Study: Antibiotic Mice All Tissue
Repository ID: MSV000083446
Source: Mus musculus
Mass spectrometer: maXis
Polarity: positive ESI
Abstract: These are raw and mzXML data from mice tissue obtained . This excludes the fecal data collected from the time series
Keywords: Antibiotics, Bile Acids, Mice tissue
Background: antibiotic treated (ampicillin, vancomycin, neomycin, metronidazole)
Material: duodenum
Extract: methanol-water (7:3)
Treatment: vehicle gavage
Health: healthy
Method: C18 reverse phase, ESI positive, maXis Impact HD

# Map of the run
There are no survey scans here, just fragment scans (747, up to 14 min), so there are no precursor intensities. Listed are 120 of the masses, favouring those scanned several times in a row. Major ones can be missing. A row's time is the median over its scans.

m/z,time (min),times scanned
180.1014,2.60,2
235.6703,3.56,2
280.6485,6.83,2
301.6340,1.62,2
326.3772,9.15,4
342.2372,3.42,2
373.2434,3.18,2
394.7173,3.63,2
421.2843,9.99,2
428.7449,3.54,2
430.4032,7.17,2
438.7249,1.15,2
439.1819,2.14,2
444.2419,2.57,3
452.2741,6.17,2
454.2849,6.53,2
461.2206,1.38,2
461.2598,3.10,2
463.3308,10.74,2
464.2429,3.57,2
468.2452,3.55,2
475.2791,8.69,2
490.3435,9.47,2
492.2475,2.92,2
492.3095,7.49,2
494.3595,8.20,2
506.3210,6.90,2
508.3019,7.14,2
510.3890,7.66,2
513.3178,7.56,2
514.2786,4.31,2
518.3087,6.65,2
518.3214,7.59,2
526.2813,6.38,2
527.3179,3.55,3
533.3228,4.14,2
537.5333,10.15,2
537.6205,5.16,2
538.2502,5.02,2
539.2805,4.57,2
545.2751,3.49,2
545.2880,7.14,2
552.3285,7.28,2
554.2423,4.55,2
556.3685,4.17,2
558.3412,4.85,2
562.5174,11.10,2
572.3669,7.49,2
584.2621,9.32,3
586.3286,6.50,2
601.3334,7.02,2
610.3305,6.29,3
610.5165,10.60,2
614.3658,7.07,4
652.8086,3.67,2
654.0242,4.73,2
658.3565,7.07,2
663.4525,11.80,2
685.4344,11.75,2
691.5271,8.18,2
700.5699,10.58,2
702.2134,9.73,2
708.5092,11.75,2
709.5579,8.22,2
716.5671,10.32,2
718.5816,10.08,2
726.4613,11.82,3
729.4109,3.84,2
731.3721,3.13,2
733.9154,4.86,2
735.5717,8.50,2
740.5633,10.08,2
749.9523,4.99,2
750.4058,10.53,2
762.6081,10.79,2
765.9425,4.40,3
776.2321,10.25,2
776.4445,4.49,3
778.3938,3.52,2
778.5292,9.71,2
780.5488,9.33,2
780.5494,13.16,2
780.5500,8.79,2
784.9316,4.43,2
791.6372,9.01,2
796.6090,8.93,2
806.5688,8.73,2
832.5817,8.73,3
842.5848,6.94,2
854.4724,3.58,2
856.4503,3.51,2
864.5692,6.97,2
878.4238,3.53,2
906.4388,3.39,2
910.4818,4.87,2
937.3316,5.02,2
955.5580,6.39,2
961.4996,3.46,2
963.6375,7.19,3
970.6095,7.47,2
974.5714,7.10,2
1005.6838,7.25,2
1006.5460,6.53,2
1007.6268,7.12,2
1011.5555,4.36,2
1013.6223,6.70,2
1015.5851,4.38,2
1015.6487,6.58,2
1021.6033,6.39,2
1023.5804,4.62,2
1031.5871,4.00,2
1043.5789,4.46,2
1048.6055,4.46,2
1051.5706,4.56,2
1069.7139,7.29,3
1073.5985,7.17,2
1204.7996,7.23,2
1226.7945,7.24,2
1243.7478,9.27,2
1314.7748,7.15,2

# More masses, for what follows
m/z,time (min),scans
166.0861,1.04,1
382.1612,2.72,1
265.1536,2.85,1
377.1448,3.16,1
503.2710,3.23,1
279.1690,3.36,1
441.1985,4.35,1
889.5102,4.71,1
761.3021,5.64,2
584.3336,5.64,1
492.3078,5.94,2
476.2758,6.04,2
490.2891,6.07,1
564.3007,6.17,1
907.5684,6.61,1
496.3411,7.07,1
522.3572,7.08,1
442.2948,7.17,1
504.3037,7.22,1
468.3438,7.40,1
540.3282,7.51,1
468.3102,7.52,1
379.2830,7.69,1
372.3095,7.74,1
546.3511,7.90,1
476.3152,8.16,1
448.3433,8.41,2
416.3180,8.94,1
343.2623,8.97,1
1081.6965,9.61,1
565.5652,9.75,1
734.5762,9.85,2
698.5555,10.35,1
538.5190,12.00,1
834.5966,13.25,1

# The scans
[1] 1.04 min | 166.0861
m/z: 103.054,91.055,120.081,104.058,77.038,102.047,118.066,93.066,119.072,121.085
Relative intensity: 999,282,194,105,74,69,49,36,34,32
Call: Level 3: C9H11NO2 | [M+H]+ | Phenylalanine or isomer | NC(Cc1ccccc1)C(=O)O. Belongs to Carboxylic acids and derivatives.
Peak formulas, by exact mass: m/z 77.038 C6H5+ (loss of C3H7NO2); m/z 91.055 C7H7+ (loss of C2H5NO2); m/z 103.054 C8H7+ (loss of CH5NO2); m/z 120.081 C8H10N+ (loss of CH2O2)

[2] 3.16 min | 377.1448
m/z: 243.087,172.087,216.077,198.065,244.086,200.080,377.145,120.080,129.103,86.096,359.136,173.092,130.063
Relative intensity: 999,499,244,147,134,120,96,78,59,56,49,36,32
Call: Level 3: C17H20N4O6 | [M+H]+ | Riboflavin or isomer | Cc1cc2nc3c(=O)[nH]c(=O)nc-3n(CC(O)C(O)C(O)CO)c2cc1C. (Organoheterocyclic compounds > Pteridines and derivatives).
Peak formulas, by exact mass: m/z 172.087 C10H10N3+; m/z 198.065 C11H8N3O+; m/z 200.080 C11H10N3O+; m/z 216.077 C11H10N3O2+; m/z 244.086 C16H10N3+; m/z 377.145 precursor

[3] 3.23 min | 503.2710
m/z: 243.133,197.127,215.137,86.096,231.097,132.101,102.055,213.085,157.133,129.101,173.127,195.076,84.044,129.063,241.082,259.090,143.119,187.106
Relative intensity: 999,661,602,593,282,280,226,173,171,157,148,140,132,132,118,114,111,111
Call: [M+H]+ of C22H38N4O9; a weak lead is CC(C)CC(N)C(=O)NC(CCC(=O)O)C(=O)NC(CCC(=O)O)C(=O)NC(CC(C)C)C(=O)O or something close to it. Confidence 0.52. Class: Polypeptides.
Possible structures for C22H38N4O9 [M+H]+ (probability): CC(C)CC(N)C(=O)NC(CCC(=O)O)C(=O)NC(CCC(=O)O)C(=O)NC(CC(C)C)C(=O)O: 0.34; something else: 0.66
Peak formulas, by exact mass: m/z 84.044 C4H6NO+; m/z 86.096 C5H12N+; m/z 102.055 C4H8NO2+; m/z 129.101 C6H13N2O+; m/z 132.101 C6H14NO2+; m/z 143.119 C7H15N2O+; m/z 157.133 C8H17N2O+; m/z 173.127 C8H17N2O2+; m/z 187.106 C8H15N2O3+; m/z 195.076 C9H11N2O3+; m/z 197.127 C10H17N2O2+; m/z 213.085 C9H13N2O4+; m/z 215.137 C10H19N2O3+; m/z 231.097 C9H15N2O5+; m/z 241.082 C10H13N2O5+; m/z 243.133 C11H19N2O4+; m/z 259.090 C10H15N2O6+

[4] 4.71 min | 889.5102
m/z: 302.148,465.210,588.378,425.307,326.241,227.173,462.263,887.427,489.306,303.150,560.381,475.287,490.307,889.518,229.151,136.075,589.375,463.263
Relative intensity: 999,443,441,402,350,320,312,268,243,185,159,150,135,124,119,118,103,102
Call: [M+H]+ of C47H68N8O9; a weak lead is CC(C)CC(N)C(=O)NC(CC(C)C)C(=O)NC(C(=O)NC(C(=O)NC(Cc1ccc(O)cc1)C(=O)N1CCCC1C(=O)NC(Cc1c[nH]c2ccccc12)C(=O)O)C(C)C)C(C)C or something close to it. Confidence 0.62. Class: Polypeptides.
Peak formulas, by exact mass: m/z 136.075 C8H10NO+; m/z 302.148 C16H20N3O3+; m/z 889.518 precursor

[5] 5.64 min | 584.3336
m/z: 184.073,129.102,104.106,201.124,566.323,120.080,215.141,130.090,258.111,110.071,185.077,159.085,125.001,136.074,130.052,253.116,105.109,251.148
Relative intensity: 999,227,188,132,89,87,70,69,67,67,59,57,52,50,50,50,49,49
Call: Tentatively the lipid PC 22:5 (C30H50NO8P, [M+H]+). Confidence 0.63.
Peak formulas, by exact mass: m/z 104.106 C5H14NO+; m/z 120.080 C8H10N+; m/z 136.074 C8H10NO+; m/z 184.073 C5H15NO4P+; m/z 215.141 C15H19O+; m/z 566.323 C30H49NO7P+ (loss of H2O)

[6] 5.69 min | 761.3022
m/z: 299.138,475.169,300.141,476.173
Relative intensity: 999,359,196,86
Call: [M+H]+ of C39H44N4O12; a weak lead is Bilirubin glucuronide, C=CC1=C(C)C(=Cc2[nH]c(Cc3[nH]c(C=C4NC(=O)C(C)=C4C=C)c(C)c3CCC(=O)O)c(CCC(=O)OC3OC(C(=O)O)C(O)C(O)C3O)c2C)NC1=O or something close to it. Confidence 0.53. Class: Tetrapyrroles and derivatives.
Possible structures for C39H44N4O12 [M+H]+ (probability): Bilirubin glucuronide, C=CC1=C(C)C(=Cc2[nH]c(Cc3[nH]c(C=C4NC(=O)C(C)=C4C=C)c(C)c3CCC(=O)O)c(CCC(=O)OC3OC(C(=O)O)C(O)C(O)C3O)c2C)NC1=O: 0.23; mono(glucosyluronic acid)bilirubin, C=CC1=C(C)C(=Cc2[nH]c(Cc3[nH]c(C=C4NC(=O)C(C)=C4C=C)c(C)c3CCC(=O)OC3OC(C(=O)O)C(O)C(O)C3O)c(CCC(=O)O)c2C)NC1=O: 0.21; C=CC1=C(C)C(=Cc2[nH]c(Cc3[nH]c(C=C4NC(=O)C(C)=C4C=C)c(C)c3CCC(=O)O)c(CCC(=O)OC3C(O)C(O)OC(C(=O)O)C3O)c2C)NC1=O: 0.03; C=CC1=C(C)C(=Cc2[nH]c(Cc3[nH]c(C=C4NC(=O)C(C)=C4C=C)c(C)c3CCC(=O)O)c(CCC(=O)OC3C(O)OC(C(=O)O)C(O)C3O)c2C)NC1=O: 0.03; something else: 0.50
Peak formulas, by exact mass: m/z 299.138 C17H19N2O3+

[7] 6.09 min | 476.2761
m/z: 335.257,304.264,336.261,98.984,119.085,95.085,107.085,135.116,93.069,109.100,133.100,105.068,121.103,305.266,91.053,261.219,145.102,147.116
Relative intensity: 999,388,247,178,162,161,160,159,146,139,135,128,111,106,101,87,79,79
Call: Lipid: LPE 18:3 (C23H42NO7P, [M+H]+).
Peak formulas, by exact mass: m/z 91.053 C7H7+; m/z 93.069 C7H9+; m/z 95.085 C7H11+; m/z 98.984 H4O4P+; m/z 105.068 C8H9+; m/z 107.085 C8H11+; m/z 109.100 C8H13+; m/z 119.085 C9H11+; m/z 133.100 C10H13+; m/z 135.116 C10H15+; m/z 145.102 C11H13+; m/z 147.116 C11H15+; m/z 261.219 C18H29O+; m/z 304.264 C20H34NO+; m/z 335.257 C21H35O3+

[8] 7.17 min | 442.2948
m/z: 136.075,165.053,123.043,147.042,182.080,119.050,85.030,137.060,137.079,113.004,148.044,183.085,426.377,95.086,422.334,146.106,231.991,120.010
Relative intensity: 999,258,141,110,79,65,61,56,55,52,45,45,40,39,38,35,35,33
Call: Level 3: C27H39NO4 | [M+H]+ | FA 18:3 amide of tyrosine or isomer. (N-acyl amide).
Peak formulas, by exact mass: m/z 95.086 C7H11+; m/z 119.050 C8H7O+; m/z 123.043 C7H7O2+; m/z 136.075 C8H10NO+; m/z 147.042 C9H7O2+; m/z 165.053 C9H9O3+; m/z 182.080 C9H12NO3+

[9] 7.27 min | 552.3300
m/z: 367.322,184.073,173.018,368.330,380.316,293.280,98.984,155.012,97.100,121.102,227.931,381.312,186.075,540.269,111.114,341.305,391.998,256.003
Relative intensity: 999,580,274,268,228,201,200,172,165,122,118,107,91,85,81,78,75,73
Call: Tentatively the lipid LPS 20:1 (C26H50NO9P, [M+H]+). Confidence 0.66.
Peak formulas, by exact mass: m/z 97.100 C7H13+; m/z 98.984 H4O4P+; m/z 121.102 C9H13+; m/z 184.073 C5H15NO4P+; m/z 186.075 C8H12NO4+; m/z 341.305 C21H41O3+; m/z 367.322 C23H43O3+; m/z 380.316 C23H42NO3+; m/z 381.312 C20H46O4P+

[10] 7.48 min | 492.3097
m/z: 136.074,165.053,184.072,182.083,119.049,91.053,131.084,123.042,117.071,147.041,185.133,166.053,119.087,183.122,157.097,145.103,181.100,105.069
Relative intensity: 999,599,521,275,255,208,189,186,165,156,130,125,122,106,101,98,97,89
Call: Level 3: C31H41NO4 | [M+H]+ | FA 22:6 amide of tyrosine or isomer. Compound class: N-acyl amide.
Peak formulas, by exact mass: m/z 91.053 C7H7+; m/z 105.069 C8H9+; m/z 117.071 C9H9+; m/z 119.049 C8H7O+; m/z 123.042 C7H7O2+; m/z 131.084 C10H11+; m/z 136.074 C8H10NO+; m/z 165.053 C9H9O3+; m/z 181.100 C14H13+; m/z 185.133 C14H17+

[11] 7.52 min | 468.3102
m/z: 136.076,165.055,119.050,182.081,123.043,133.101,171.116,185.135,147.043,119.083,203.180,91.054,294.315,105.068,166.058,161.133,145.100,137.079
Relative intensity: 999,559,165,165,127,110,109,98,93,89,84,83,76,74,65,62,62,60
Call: FA 20:4 amide of tyrosine, C29H41NO4, [M+H]+ (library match). Belongs to N-acyl amide.
Peak formulas, by exact mass: m/z 91.054 C7H7+; m/z 105.068 C8H9+; m/z 119.050 C8H7O+; m/z 123.043 C7H7O2+; m/z 133.101 C10H13+; m/z 136.076 C8H10NO+; m/z 145.100 C11H13+; m/z 147.043 C9H7O2+; m/z 161.133 C12H17+; m/z 165.055 C9H9O3+; m/z 171.116 C13H15+; m/z 182.081 C9H12NO3+; m/z 203.180 C15H23+

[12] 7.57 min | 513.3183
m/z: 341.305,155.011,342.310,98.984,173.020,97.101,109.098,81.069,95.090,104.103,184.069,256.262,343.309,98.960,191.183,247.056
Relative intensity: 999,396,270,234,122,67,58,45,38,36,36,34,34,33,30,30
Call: Likely the lipid LPG 18:0 (C24H49O9P, [M+H]+). Confidence 0.76.
Peak formulas, by exact mass: m/z 81.069 C6H9+; m/z 97.101 C7H13+; m/z 98.984 H4O4P+; m/z 155.011 C3H8O5P+; m/z 173.020 C3H10O6P+; m/z 341.305 C21H41O3+

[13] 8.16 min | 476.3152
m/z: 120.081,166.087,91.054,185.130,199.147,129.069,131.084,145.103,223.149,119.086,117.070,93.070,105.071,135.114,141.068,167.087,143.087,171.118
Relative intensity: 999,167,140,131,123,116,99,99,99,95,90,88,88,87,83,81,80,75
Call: [M+H]+ of C31H41NO3. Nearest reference: FA 22:6 amide of phenylalanine; the fit is partial. (N-acyl amide).
Peak formulas, by exact mass: m/z 91.054 C7H7+; m/z 93.070 C7H9+; m/z 117.070 C9H9+; m/z 119.086 C9H11+; m/z 120.081 C8H10N+; m/z 129.069 C10H9+; m/z 131.084 C10H11+; m/z 141.068 C11H9+; m/z 166.087 C9H12NO2+; m/z 185.130 C14H17+; m/z 199.147 C15H19+; m/z 223.149 C17H19+

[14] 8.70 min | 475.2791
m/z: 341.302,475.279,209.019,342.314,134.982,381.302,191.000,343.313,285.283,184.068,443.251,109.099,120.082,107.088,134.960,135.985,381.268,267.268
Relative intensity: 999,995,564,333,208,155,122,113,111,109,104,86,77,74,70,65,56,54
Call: [M+Na]+ of C22H45O7P; a weak lead is CCCCCCCCCCCCCCCCCC(=O)OCC(O)COP(=O)(O)OC or something close to it. Confidence 0.67. Class: Glycerophospholipids.
Peak formulas, by exact mass: m/z 134.982 CH5NaO4P+; m/z 267.268 C18H35O+; m/z 341.302 C21H41O3+; m/z 443.251 C21H41NaO6P+ (loss of CH4O); m/z 475.279 precursor

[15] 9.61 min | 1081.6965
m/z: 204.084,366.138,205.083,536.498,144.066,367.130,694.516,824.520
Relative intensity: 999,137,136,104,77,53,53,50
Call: [M+H]+ of C54H100N2O19; a weak lead is GA2 t18:0/16:1, CCCCCCCCCC=CCCCCC(=O)NC(COC1OC(CO)C(OC2OC(CO)C(OC3OC(CO)C(O)C(O)C3NC(C)=O)C(O)C2O)C(O)C1O)C(O)C(O)CCCCCCCCCCCCCC or something close to it. Confidence 0.51.
Peak formulas, by exact mass: m/z 144.066 C6H10NO3+; m/z 204.084 C8H14NO5+; m/z 205.083 C7H13N2O5+; m/z 366.138 C14H24NO10+; m/z 824.520 C37H78NO18+

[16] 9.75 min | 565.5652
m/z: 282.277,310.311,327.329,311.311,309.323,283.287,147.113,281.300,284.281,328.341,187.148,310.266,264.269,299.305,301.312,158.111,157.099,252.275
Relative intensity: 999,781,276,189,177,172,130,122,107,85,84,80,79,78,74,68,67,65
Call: [M+H]+ of C36H72N2O2; probably N-[2-(hexadecanoylamino)ethyl]octadecanamide, CCCCCCCCCCCCCCCCCC(=O)NCCNC(=O)CCCCCCCCCCCCCCC or a near isomer. Confidence 0.71.
Peak formulas, by exact mass: m/z 147.113 C6H15N2O2+; m/z 157.099 C12H13+; m/z 187.148 C14H19+; m/z 264.269 C18H34N+; m/z 282.277 C18H36NO+; m/z 299.305 C18H39N2O+; m/z 309.323 C20H41N2+; m/z 310.311 C20H40NO+

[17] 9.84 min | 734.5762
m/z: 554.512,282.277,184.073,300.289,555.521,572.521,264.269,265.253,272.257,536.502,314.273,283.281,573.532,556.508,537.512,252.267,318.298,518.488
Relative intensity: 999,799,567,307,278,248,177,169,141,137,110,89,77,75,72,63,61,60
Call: Level 3: C40H79NO10 | [M+H]+ | HexCer 34:0;O4 or isomer. Only the total of carbons and double bonds is known. Compound class: hexosylceramide.
Peak formulas, by exact mass: m/z 264.269 C18H34N+; m/z 265.253 C18H33O+; m/z 272.257 C16H34NO2+; m/z 282.277 C18H36NO+; m/z 300.289 C18H38NO2+; m/z 318.298 C18H40NO3+; m/z 536.502 C34H66NO3+; m/z 554.512 C34H68NO4+; m/z 572.521 C34H70NO5+

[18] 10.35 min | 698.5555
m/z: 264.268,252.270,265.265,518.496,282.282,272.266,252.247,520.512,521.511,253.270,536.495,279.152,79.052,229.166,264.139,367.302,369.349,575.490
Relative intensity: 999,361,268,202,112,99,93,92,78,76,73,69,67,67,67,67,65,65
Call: hexosylceramide; HexCer 18:1;O2/16:1; C40H75NO8; [M+H]+. Double-bond positions are not determined.
Peak formulas, by exact mass: m/z 252.270 C17H34N+; m/z 264.139 C18H18NO+; m/z 264.268 C18H34N+; m/z 369.349 C27H45+; m/z 518.496 C34H64NO2+; m/z 520.512 C34H66NO2+; m/z 521.511 C38H65+

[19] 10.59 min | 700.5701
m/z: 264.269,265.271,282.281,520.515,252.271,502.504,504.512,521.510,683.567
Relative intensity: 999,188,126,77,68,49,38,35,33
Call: Level 3: HexCer 18:1;O2/16:0 | C40H77NO8 | [M+H]+.
Peak formulas, by exact mass: m/z 264.269 C18H34N+; m/z 282.281 C18H36NO+

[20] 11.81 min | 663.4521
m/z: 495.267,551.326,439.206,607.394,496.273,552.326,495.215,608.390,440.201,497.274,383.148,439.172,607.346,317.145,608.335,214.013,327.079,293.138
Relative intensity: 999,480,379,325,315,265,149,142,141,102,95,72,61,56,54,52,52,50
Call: [M+H]+, C42H63O4P, CC(C)(C)c1ccc(OP(=O)(Oc2ccc(C(C)(C)C)cc2C(C)(C)C)Oc2ccc(C(C)(C)C)cc2C(C)(C)C)c(C(C)(C)C)c1, Tris(2,4-di-tert-butylphenyl)phosphate [level 2]. Class: Organic acids and derivatives > Organic phosphoric acids and derivatives.
Peak formulas, by exact mass: m/z 495.267 C30H40O4P+; m/z 551.326 C34H48O4P+; m/z 607.394 C38H56O4P+ (loss of C4H8)

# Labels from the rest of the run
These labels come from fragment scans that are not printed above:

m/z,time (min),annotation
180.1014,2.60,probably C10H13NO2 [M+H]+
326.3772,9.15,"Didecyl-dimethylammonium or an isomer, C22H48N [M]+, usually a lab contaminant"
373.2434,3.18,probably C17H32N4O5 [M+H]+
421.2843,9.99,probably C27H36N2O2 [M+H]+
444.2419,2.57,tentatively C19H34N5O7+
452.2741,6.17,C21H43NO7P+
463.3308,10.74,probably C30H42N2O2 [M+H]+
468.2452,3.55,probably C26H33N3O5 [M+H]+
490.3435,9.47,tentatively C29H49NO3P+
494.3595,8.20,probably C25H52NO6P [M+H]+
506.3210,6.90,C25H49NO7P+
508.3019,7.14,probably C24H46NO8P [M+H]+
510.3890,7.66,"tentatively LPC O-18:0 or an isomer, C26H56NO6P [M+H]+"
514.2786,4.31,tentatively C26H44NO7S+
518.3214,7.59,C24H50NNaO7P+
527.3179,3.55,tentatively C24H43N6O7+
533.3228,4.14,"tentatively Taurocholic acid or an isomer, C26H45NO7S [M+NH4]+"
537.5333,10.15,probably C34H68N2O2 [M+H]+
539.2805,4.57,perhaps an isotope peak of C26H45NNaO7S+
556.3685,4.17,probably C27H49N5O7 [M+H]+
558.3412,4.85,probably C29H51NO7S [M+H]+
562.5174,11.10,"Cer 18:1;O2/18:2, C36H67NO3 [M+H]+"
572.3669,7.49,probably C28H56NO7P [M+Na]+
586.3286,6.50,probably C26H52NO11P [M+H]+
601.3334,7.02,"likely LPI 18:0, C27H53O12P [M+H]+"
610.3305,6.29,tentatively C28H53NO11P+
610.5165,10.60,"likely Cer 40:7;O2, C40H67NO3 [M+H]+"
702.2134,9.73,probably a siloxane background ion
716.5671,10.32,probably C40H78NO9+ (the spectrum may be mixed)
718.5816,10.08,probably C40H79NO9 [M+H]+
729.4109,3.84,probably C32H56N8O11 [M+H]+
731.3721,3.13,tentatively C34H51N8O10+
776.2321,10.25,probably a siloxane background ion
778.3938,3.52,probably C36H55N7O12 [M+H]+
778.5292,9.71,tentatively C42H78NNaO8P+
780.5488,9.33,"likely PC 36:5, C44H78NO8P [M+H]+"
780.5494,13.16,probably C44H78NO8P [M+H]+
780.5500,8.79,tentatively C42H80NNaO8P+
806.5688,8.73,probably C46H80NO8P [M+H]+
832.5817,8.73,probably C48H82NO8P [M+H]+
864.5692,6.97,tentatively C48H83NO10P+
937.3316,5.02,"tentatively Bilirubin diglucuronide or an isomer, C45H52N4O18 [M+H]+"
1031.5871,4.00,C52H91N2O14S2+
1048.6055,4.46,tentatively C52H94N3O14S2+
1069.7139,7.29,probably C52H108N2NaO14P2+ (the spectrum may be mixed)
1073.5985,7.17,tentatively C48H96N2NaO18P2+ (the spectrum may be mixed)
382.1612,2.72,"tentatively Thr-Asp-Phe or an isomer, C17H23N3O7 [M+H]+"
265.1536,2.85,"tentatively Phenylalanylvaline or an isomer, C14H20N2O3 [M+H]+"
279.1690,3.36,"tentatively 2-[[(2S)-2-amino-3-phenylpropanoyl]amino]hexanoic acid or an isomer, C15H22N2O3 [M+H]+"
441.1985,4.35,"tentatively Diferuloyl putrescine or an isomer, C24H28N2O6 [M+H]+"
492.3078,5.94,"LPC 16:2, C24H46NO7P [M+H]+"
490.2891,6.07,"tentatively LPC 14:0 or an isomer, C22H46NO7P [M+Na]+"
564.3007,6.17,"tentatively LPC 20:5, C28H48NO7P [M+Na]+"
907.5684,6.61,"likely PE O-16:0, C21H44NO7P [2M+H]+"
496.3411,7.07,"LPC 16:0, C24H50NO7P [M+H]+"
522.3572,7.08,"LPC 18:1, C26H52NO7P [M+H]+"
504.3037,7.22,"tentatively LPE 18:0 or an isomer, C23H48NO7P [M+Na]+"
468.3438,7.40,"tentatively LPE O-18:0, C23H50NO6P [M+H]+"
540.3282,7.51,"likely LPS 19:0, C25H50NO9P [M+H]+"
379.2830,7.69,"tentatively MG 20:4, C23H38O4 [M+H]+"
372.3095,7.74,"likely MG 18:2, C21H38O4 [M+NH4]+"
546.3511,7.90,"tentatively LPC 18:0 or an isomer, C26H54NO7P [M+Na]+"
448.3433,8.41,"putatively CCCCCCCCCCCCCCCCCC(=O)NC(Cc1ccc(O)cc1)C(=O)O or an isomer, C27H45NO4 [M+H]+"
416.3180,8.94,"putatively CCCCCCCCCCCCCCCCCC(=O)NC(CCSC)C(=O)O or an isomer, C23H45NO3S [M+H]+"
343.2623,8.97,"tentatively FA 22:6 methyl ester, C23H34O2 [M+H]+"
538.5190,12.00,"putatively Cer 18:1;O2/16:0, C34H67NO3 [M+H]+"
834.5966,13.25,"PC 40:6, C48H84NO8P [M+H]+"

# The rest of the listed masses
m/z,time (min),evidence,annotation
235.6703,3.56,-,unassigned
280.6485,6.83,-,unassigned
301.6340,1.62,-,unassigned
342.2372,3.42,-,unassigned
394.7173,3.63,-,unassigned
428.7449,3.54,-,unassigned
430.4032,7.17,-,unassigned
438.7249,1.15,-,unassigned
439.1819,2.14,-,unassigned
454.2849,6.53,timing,probably [M+H]+ of the molecule that gives 907.5684 (likely PE O-16:0)
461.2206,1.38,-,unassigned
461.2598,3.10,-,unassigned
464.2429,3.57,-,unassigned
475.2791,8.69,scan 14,"tentatively CCCCCCCCCCCCCCCCCC(=O)OCC(O)COP(=O)(O)OC or an isomer, C22H45O7P [M+Na]+"
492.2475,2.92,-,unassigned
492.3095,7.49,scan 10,"tentatively FA 22:6 amide of tyrosine or an isomer, C31H41NO4 [M+H]+"
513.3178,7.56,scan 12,"likely LPG 18:0, C24H49O9P [M+H]+"
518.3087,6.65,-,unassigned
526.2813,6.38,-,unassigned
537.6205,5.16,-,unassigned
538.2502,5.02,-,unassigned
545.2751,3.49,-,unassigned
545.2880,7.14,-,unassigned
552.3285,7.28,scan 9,"tentatively LPS 20:1, C26H50NO9P [M+H]+"
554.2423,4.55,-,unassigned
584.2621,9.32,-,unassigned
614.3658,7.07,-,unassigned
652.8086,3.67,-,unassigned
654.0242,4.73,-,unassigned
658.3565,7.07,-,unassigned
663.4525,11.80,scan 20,"putatively Tris(2,4-di-tert-butylphenyl)phosphate, C42H63O4P [M+H]+, usually a lab contaminant"
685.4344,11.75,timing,"probably [M+Na]+ of the molecule that gives 663.4525 (putatively Tris(2,4-di-tert-butylphenyl)phosphate), usually a lab contaminant"
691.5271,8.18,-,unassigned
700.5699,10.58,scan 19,"HexCer 18:1;O2/16:0, C40H77NO8 [M+H]+"
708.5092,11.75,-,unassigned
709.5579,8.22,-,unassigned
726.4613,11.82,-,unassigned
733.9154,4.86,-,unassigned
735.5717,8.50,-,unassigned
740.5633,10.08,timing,probably [M+Na]+ of the molecule that gives 718.5816 (C40H79NO9)
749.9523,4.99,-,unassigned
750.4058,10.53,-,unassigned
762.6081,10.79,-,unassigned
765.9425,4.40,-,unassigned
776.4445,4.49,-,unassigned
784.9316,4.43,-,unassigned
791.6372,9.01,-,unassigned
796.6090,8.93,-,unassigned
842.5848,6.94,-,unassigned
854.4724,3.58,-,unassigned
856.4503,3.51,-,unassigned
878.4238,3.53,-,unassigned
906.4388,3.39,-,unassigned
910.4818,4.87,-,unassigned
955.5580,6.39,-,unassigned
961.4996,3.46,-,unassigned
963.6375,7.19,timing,probably [2M+H]+ of the molecule that gives 504.3037 (tentatively LPE 18:0 or an isomer)
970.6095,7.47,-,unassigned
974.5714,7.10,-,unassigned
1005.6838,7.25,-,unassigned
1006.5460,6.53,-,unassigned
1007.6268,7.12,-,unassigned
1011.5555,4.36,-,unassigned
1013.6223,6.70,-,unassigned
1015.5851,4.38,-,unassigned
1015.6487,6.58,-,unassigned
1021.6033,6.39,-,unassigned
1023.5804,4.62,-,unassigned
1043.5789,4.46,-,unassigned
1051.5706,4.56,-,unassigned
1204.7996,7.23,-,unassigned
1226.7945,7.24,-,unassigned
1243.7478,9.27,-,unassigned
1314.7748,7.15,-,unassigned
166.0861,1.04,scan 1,"tentatively Phenylalanine or an isomer, C9H11NO2 [M+H]+"
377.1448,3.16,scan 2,"tentatively Riboflavin or an isomer, C17H20N4O6 [M+H]+"
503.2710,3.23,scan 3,"tentatively CC(C)CC(N)C(=O)NC(CCC(=O)O)C(=O)NC(CCC(=O)O)C(=O)NC(CC(C)C)C(=O)O or an isomer, C22H38N4O9 [M+H]+"
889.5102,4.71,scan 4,"tentatively CC(C)CC(N)C(=O)NC(CC(C)C)C(=O)NC(C(=O)NC(C(=O)NC(Cc1ccc(O)cc1)C(=O)N1CCCC1C(=O)NC(Cc1c[nH]c2ccccc12)C(=O)O)C(C)C)C(C)C or an isomer, C47H68N8O9 [M+H]+"
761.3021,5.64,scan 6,"tentatively Bilirubin glucuronide or an isomer, C39H44N4O12 [M+H]+"
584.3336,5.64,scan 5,"tentatively PC 22:5, C30H50NO8P [M+H]+"
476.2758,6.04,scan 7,"LPE 18:3, C23H42NO7P [M+H]+"
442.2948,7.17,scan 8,"tentatively FA 18:3 amide of tyrosine or an isomer, C27H39NO4 [M+H]+"
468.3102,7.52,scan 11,"putatively FA 20:4 amide of tyrosine, C29H41NO4 [M+H]+"
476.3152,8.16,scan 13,"tentatively FA 22:6 amide of phenylalanine or an isomer, C31H41NO3 [M+H]+"
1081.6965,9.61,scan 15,"tentatively GA2 t18:0/16:1 or an isomer, C54H100N2O19 [M+H]+"
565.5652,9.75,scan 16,"likely N-[2-(hexadecanoylamino)ethyl]octadecanamide or an isomer, C36H72N2O2 [M+H]+, usually a lab contaminant"
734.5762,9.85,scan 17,"tentatively HexCer 34:0;O4 or an isomer, C40H79NO10 [M+H]+"
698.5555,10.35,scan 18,"HexCer 18:1;O2/16:1, C40H75NO8 [M+H]+"

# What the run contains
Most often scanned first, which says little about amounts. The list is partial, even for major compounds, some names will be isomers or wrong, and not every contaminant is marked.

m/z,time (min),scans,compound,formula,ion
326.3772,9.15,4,"Didecyl-dimethylammonium or an isomer, usually a lab contaminant",C22H48N,[M]+
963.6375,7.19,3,tentatively LPE 18:0 or an isomer,C23H48NO7P,probably [2M+H]+
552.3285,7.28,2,tentatively LPS 20:1,C26H50NO9P,[M+H]+
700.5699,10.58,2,HexCer 18:1;O2/16:0,C40H77NO8,[M+H]+
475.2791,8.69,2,tentatively CCCCCCCCCCCCCCCCCC(=O)OCC(O)COP(=O)(O)OC or an isomer,C22H45O7P,[M+Na]+
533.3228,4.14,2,tentatively Taurocholic acid or an isomer,C26H45NO7S,[M+NH4]+
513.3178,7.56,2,likely LPG 18:0,C24H49O9P,[M+H]+
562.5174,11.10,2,Cer 18:1;O2/18:2,C36H67NO3,[M+H]+
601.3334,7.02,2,likely LPI 18:0,C27H53O12P,[M+H]+
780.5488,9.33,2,likely PC 36:5,C44H78NO8P,[M+H]+
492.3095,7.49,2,tentatively FA 22:6 amide of tyrosine or an isomer,C31H41NO4,[M+H]+
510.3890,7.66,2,tentatively LPC O-18:0 or an isomer,C26H56NO6P,[M+H]+
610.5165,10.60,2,likely Cer 40:7;O2,C40H67NO3,[M+H]+
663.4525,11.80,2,"putatively Tris(2,4-di-tert-butylphenyl)phosphate, usually a lab contaminant",C42H63O4P,[M+H]+
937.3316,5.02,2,tentatively Bilirubin diglucuronide or an isomer,C45H52N4O18,[M+H]+
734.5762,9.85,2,tentatively HexCer 34:0;O4 or an isomer,C40H79NO10,[M+H]+
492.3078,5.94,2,LPC 16:2,C24H46NO7P,[M+H]+
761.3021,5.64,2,tentatively Bilirubin glucuronide or an isomer,C39H44N4O12,[M+H]+
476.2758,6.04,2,LPE 18:3,C23H42NO7P,[M+H]+
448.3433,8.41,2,putatively CCCCCCCCCCCCCCCCCC(=O)NC(Cc1ccc(O)cc1)C(=O)O or an isomer,C27H45NO4,[M+H]+
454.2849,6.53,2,likely PE O-16:0,C21H44NO7P,probably [M+H]+
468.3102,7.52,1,putatively FA 20:4 amide of tyrosine,C29H41NO4,[M+H]+
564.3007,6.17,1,tentatively LPC 20:5,C28H48NO7P,[M+Na]+
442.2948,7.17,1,tentatively FA 18:3 amide of tyrosine or an isomer,C27H39NO4,[M+H]+
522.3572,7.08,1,LPC 18:1,C26H52NO7P,[M+H]+
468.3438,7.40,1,tentatively LPE O-18:0,C23H50NO6P,[M+H]+
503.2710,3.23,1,tentatively CC(C)CC(N)C(=O)NC(CCC(=O)O)C(=O)NC(CCC(=O)O)C(=O)NC(CC(C)C)C(=O)O or an isomer,C22H38N4O9,[M+H]+
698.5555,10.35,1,HexCer 18:1;O2/16:1,C40H75NO8,[M+H]+
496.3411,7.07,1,LPC 16:0,C24H50NO7P,[M+H]+
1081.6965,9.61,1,tentatively GA2 t18:0/16:1 or an isomer,C54H100N2O19,[M+H]+
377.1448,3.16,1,tentatively Riboflavin or an isomer,C17H20N4O6,[M+H]+
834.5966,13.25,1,PC 40:6,C48H84NO8P,[M+H]+
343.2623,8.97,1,tentatively FA 22:6 methyl ester,C23H34O2,[M+H]+
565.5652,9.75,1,"likely N-[2-(hexadecanoylamino)ethyl]octadecanamide or an isomer, usually a lab contaminant",C36H72N2O2,[M+H]+
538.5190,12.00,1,putatively Cer 18:1;O2/16:0,C34H67NO3,[M+H]+
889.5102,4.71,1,tentatively CC(C)CC(N)C(=O)NC(CC(C)C)C(=O)NC(C(=O)NC(C(=O)NC(Cc1ccc(O)cc1)C(=O)N1CCCC1C(=O)NC(Cc1c[nH]c2ccccc12)C(=O)O)C(C)C)C(C)C or an isomer,C47H68N8O9,[M+H]+
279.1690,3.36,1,tentatively 2-[[(2S)-2-amino-3-phenylpropanoyl]amino]hexanoic acid or an isomer,C15H22N2O3,[M+H]+
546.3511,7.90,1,tentatively LPC 18:0 or an isomer,C26H54NO7P,[M+Na]+
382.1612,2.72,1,tentatively Thr-Asp-Phe or an isomer,C17H23N3O7,[M+H]+
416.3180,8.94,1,putatively CCCCCCCCCCCCCCCCCC(=O)NC(CCSC)C(=O)O or an isomer,C23H45NO3S,[M+H]+
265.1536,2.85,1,tentatively Phenylalanylvaline or an isomer,C14H20N2O3,[M+H]+
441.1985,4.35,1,tentatively Diferuloyl putrescine or an isomer,C24H28N2O6,[M+H]+
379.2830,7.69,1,tentatively MG 20:4,C23H38O4,[M+H]+
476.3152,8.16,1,tentatively FA 22:6 amide of phenylalanine or an isomer,C31H41NO3,[M+H]+
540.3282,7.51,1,likely LPS 19:0,C25H50NO9P,[M+H]+
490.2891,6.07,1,tentatively LPC 14:0 or an isomer,C22H46NO7P,[M+Na]+
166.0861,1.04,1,tentatively Phenylalanine or an isomer,C9H11NO2,[M+H]+
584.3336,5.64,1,tentatively PC 22:5,C30H50NO8P,[M+H]+
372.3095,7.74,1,likely MG 18:2,C21H38O4,[M+NH4]+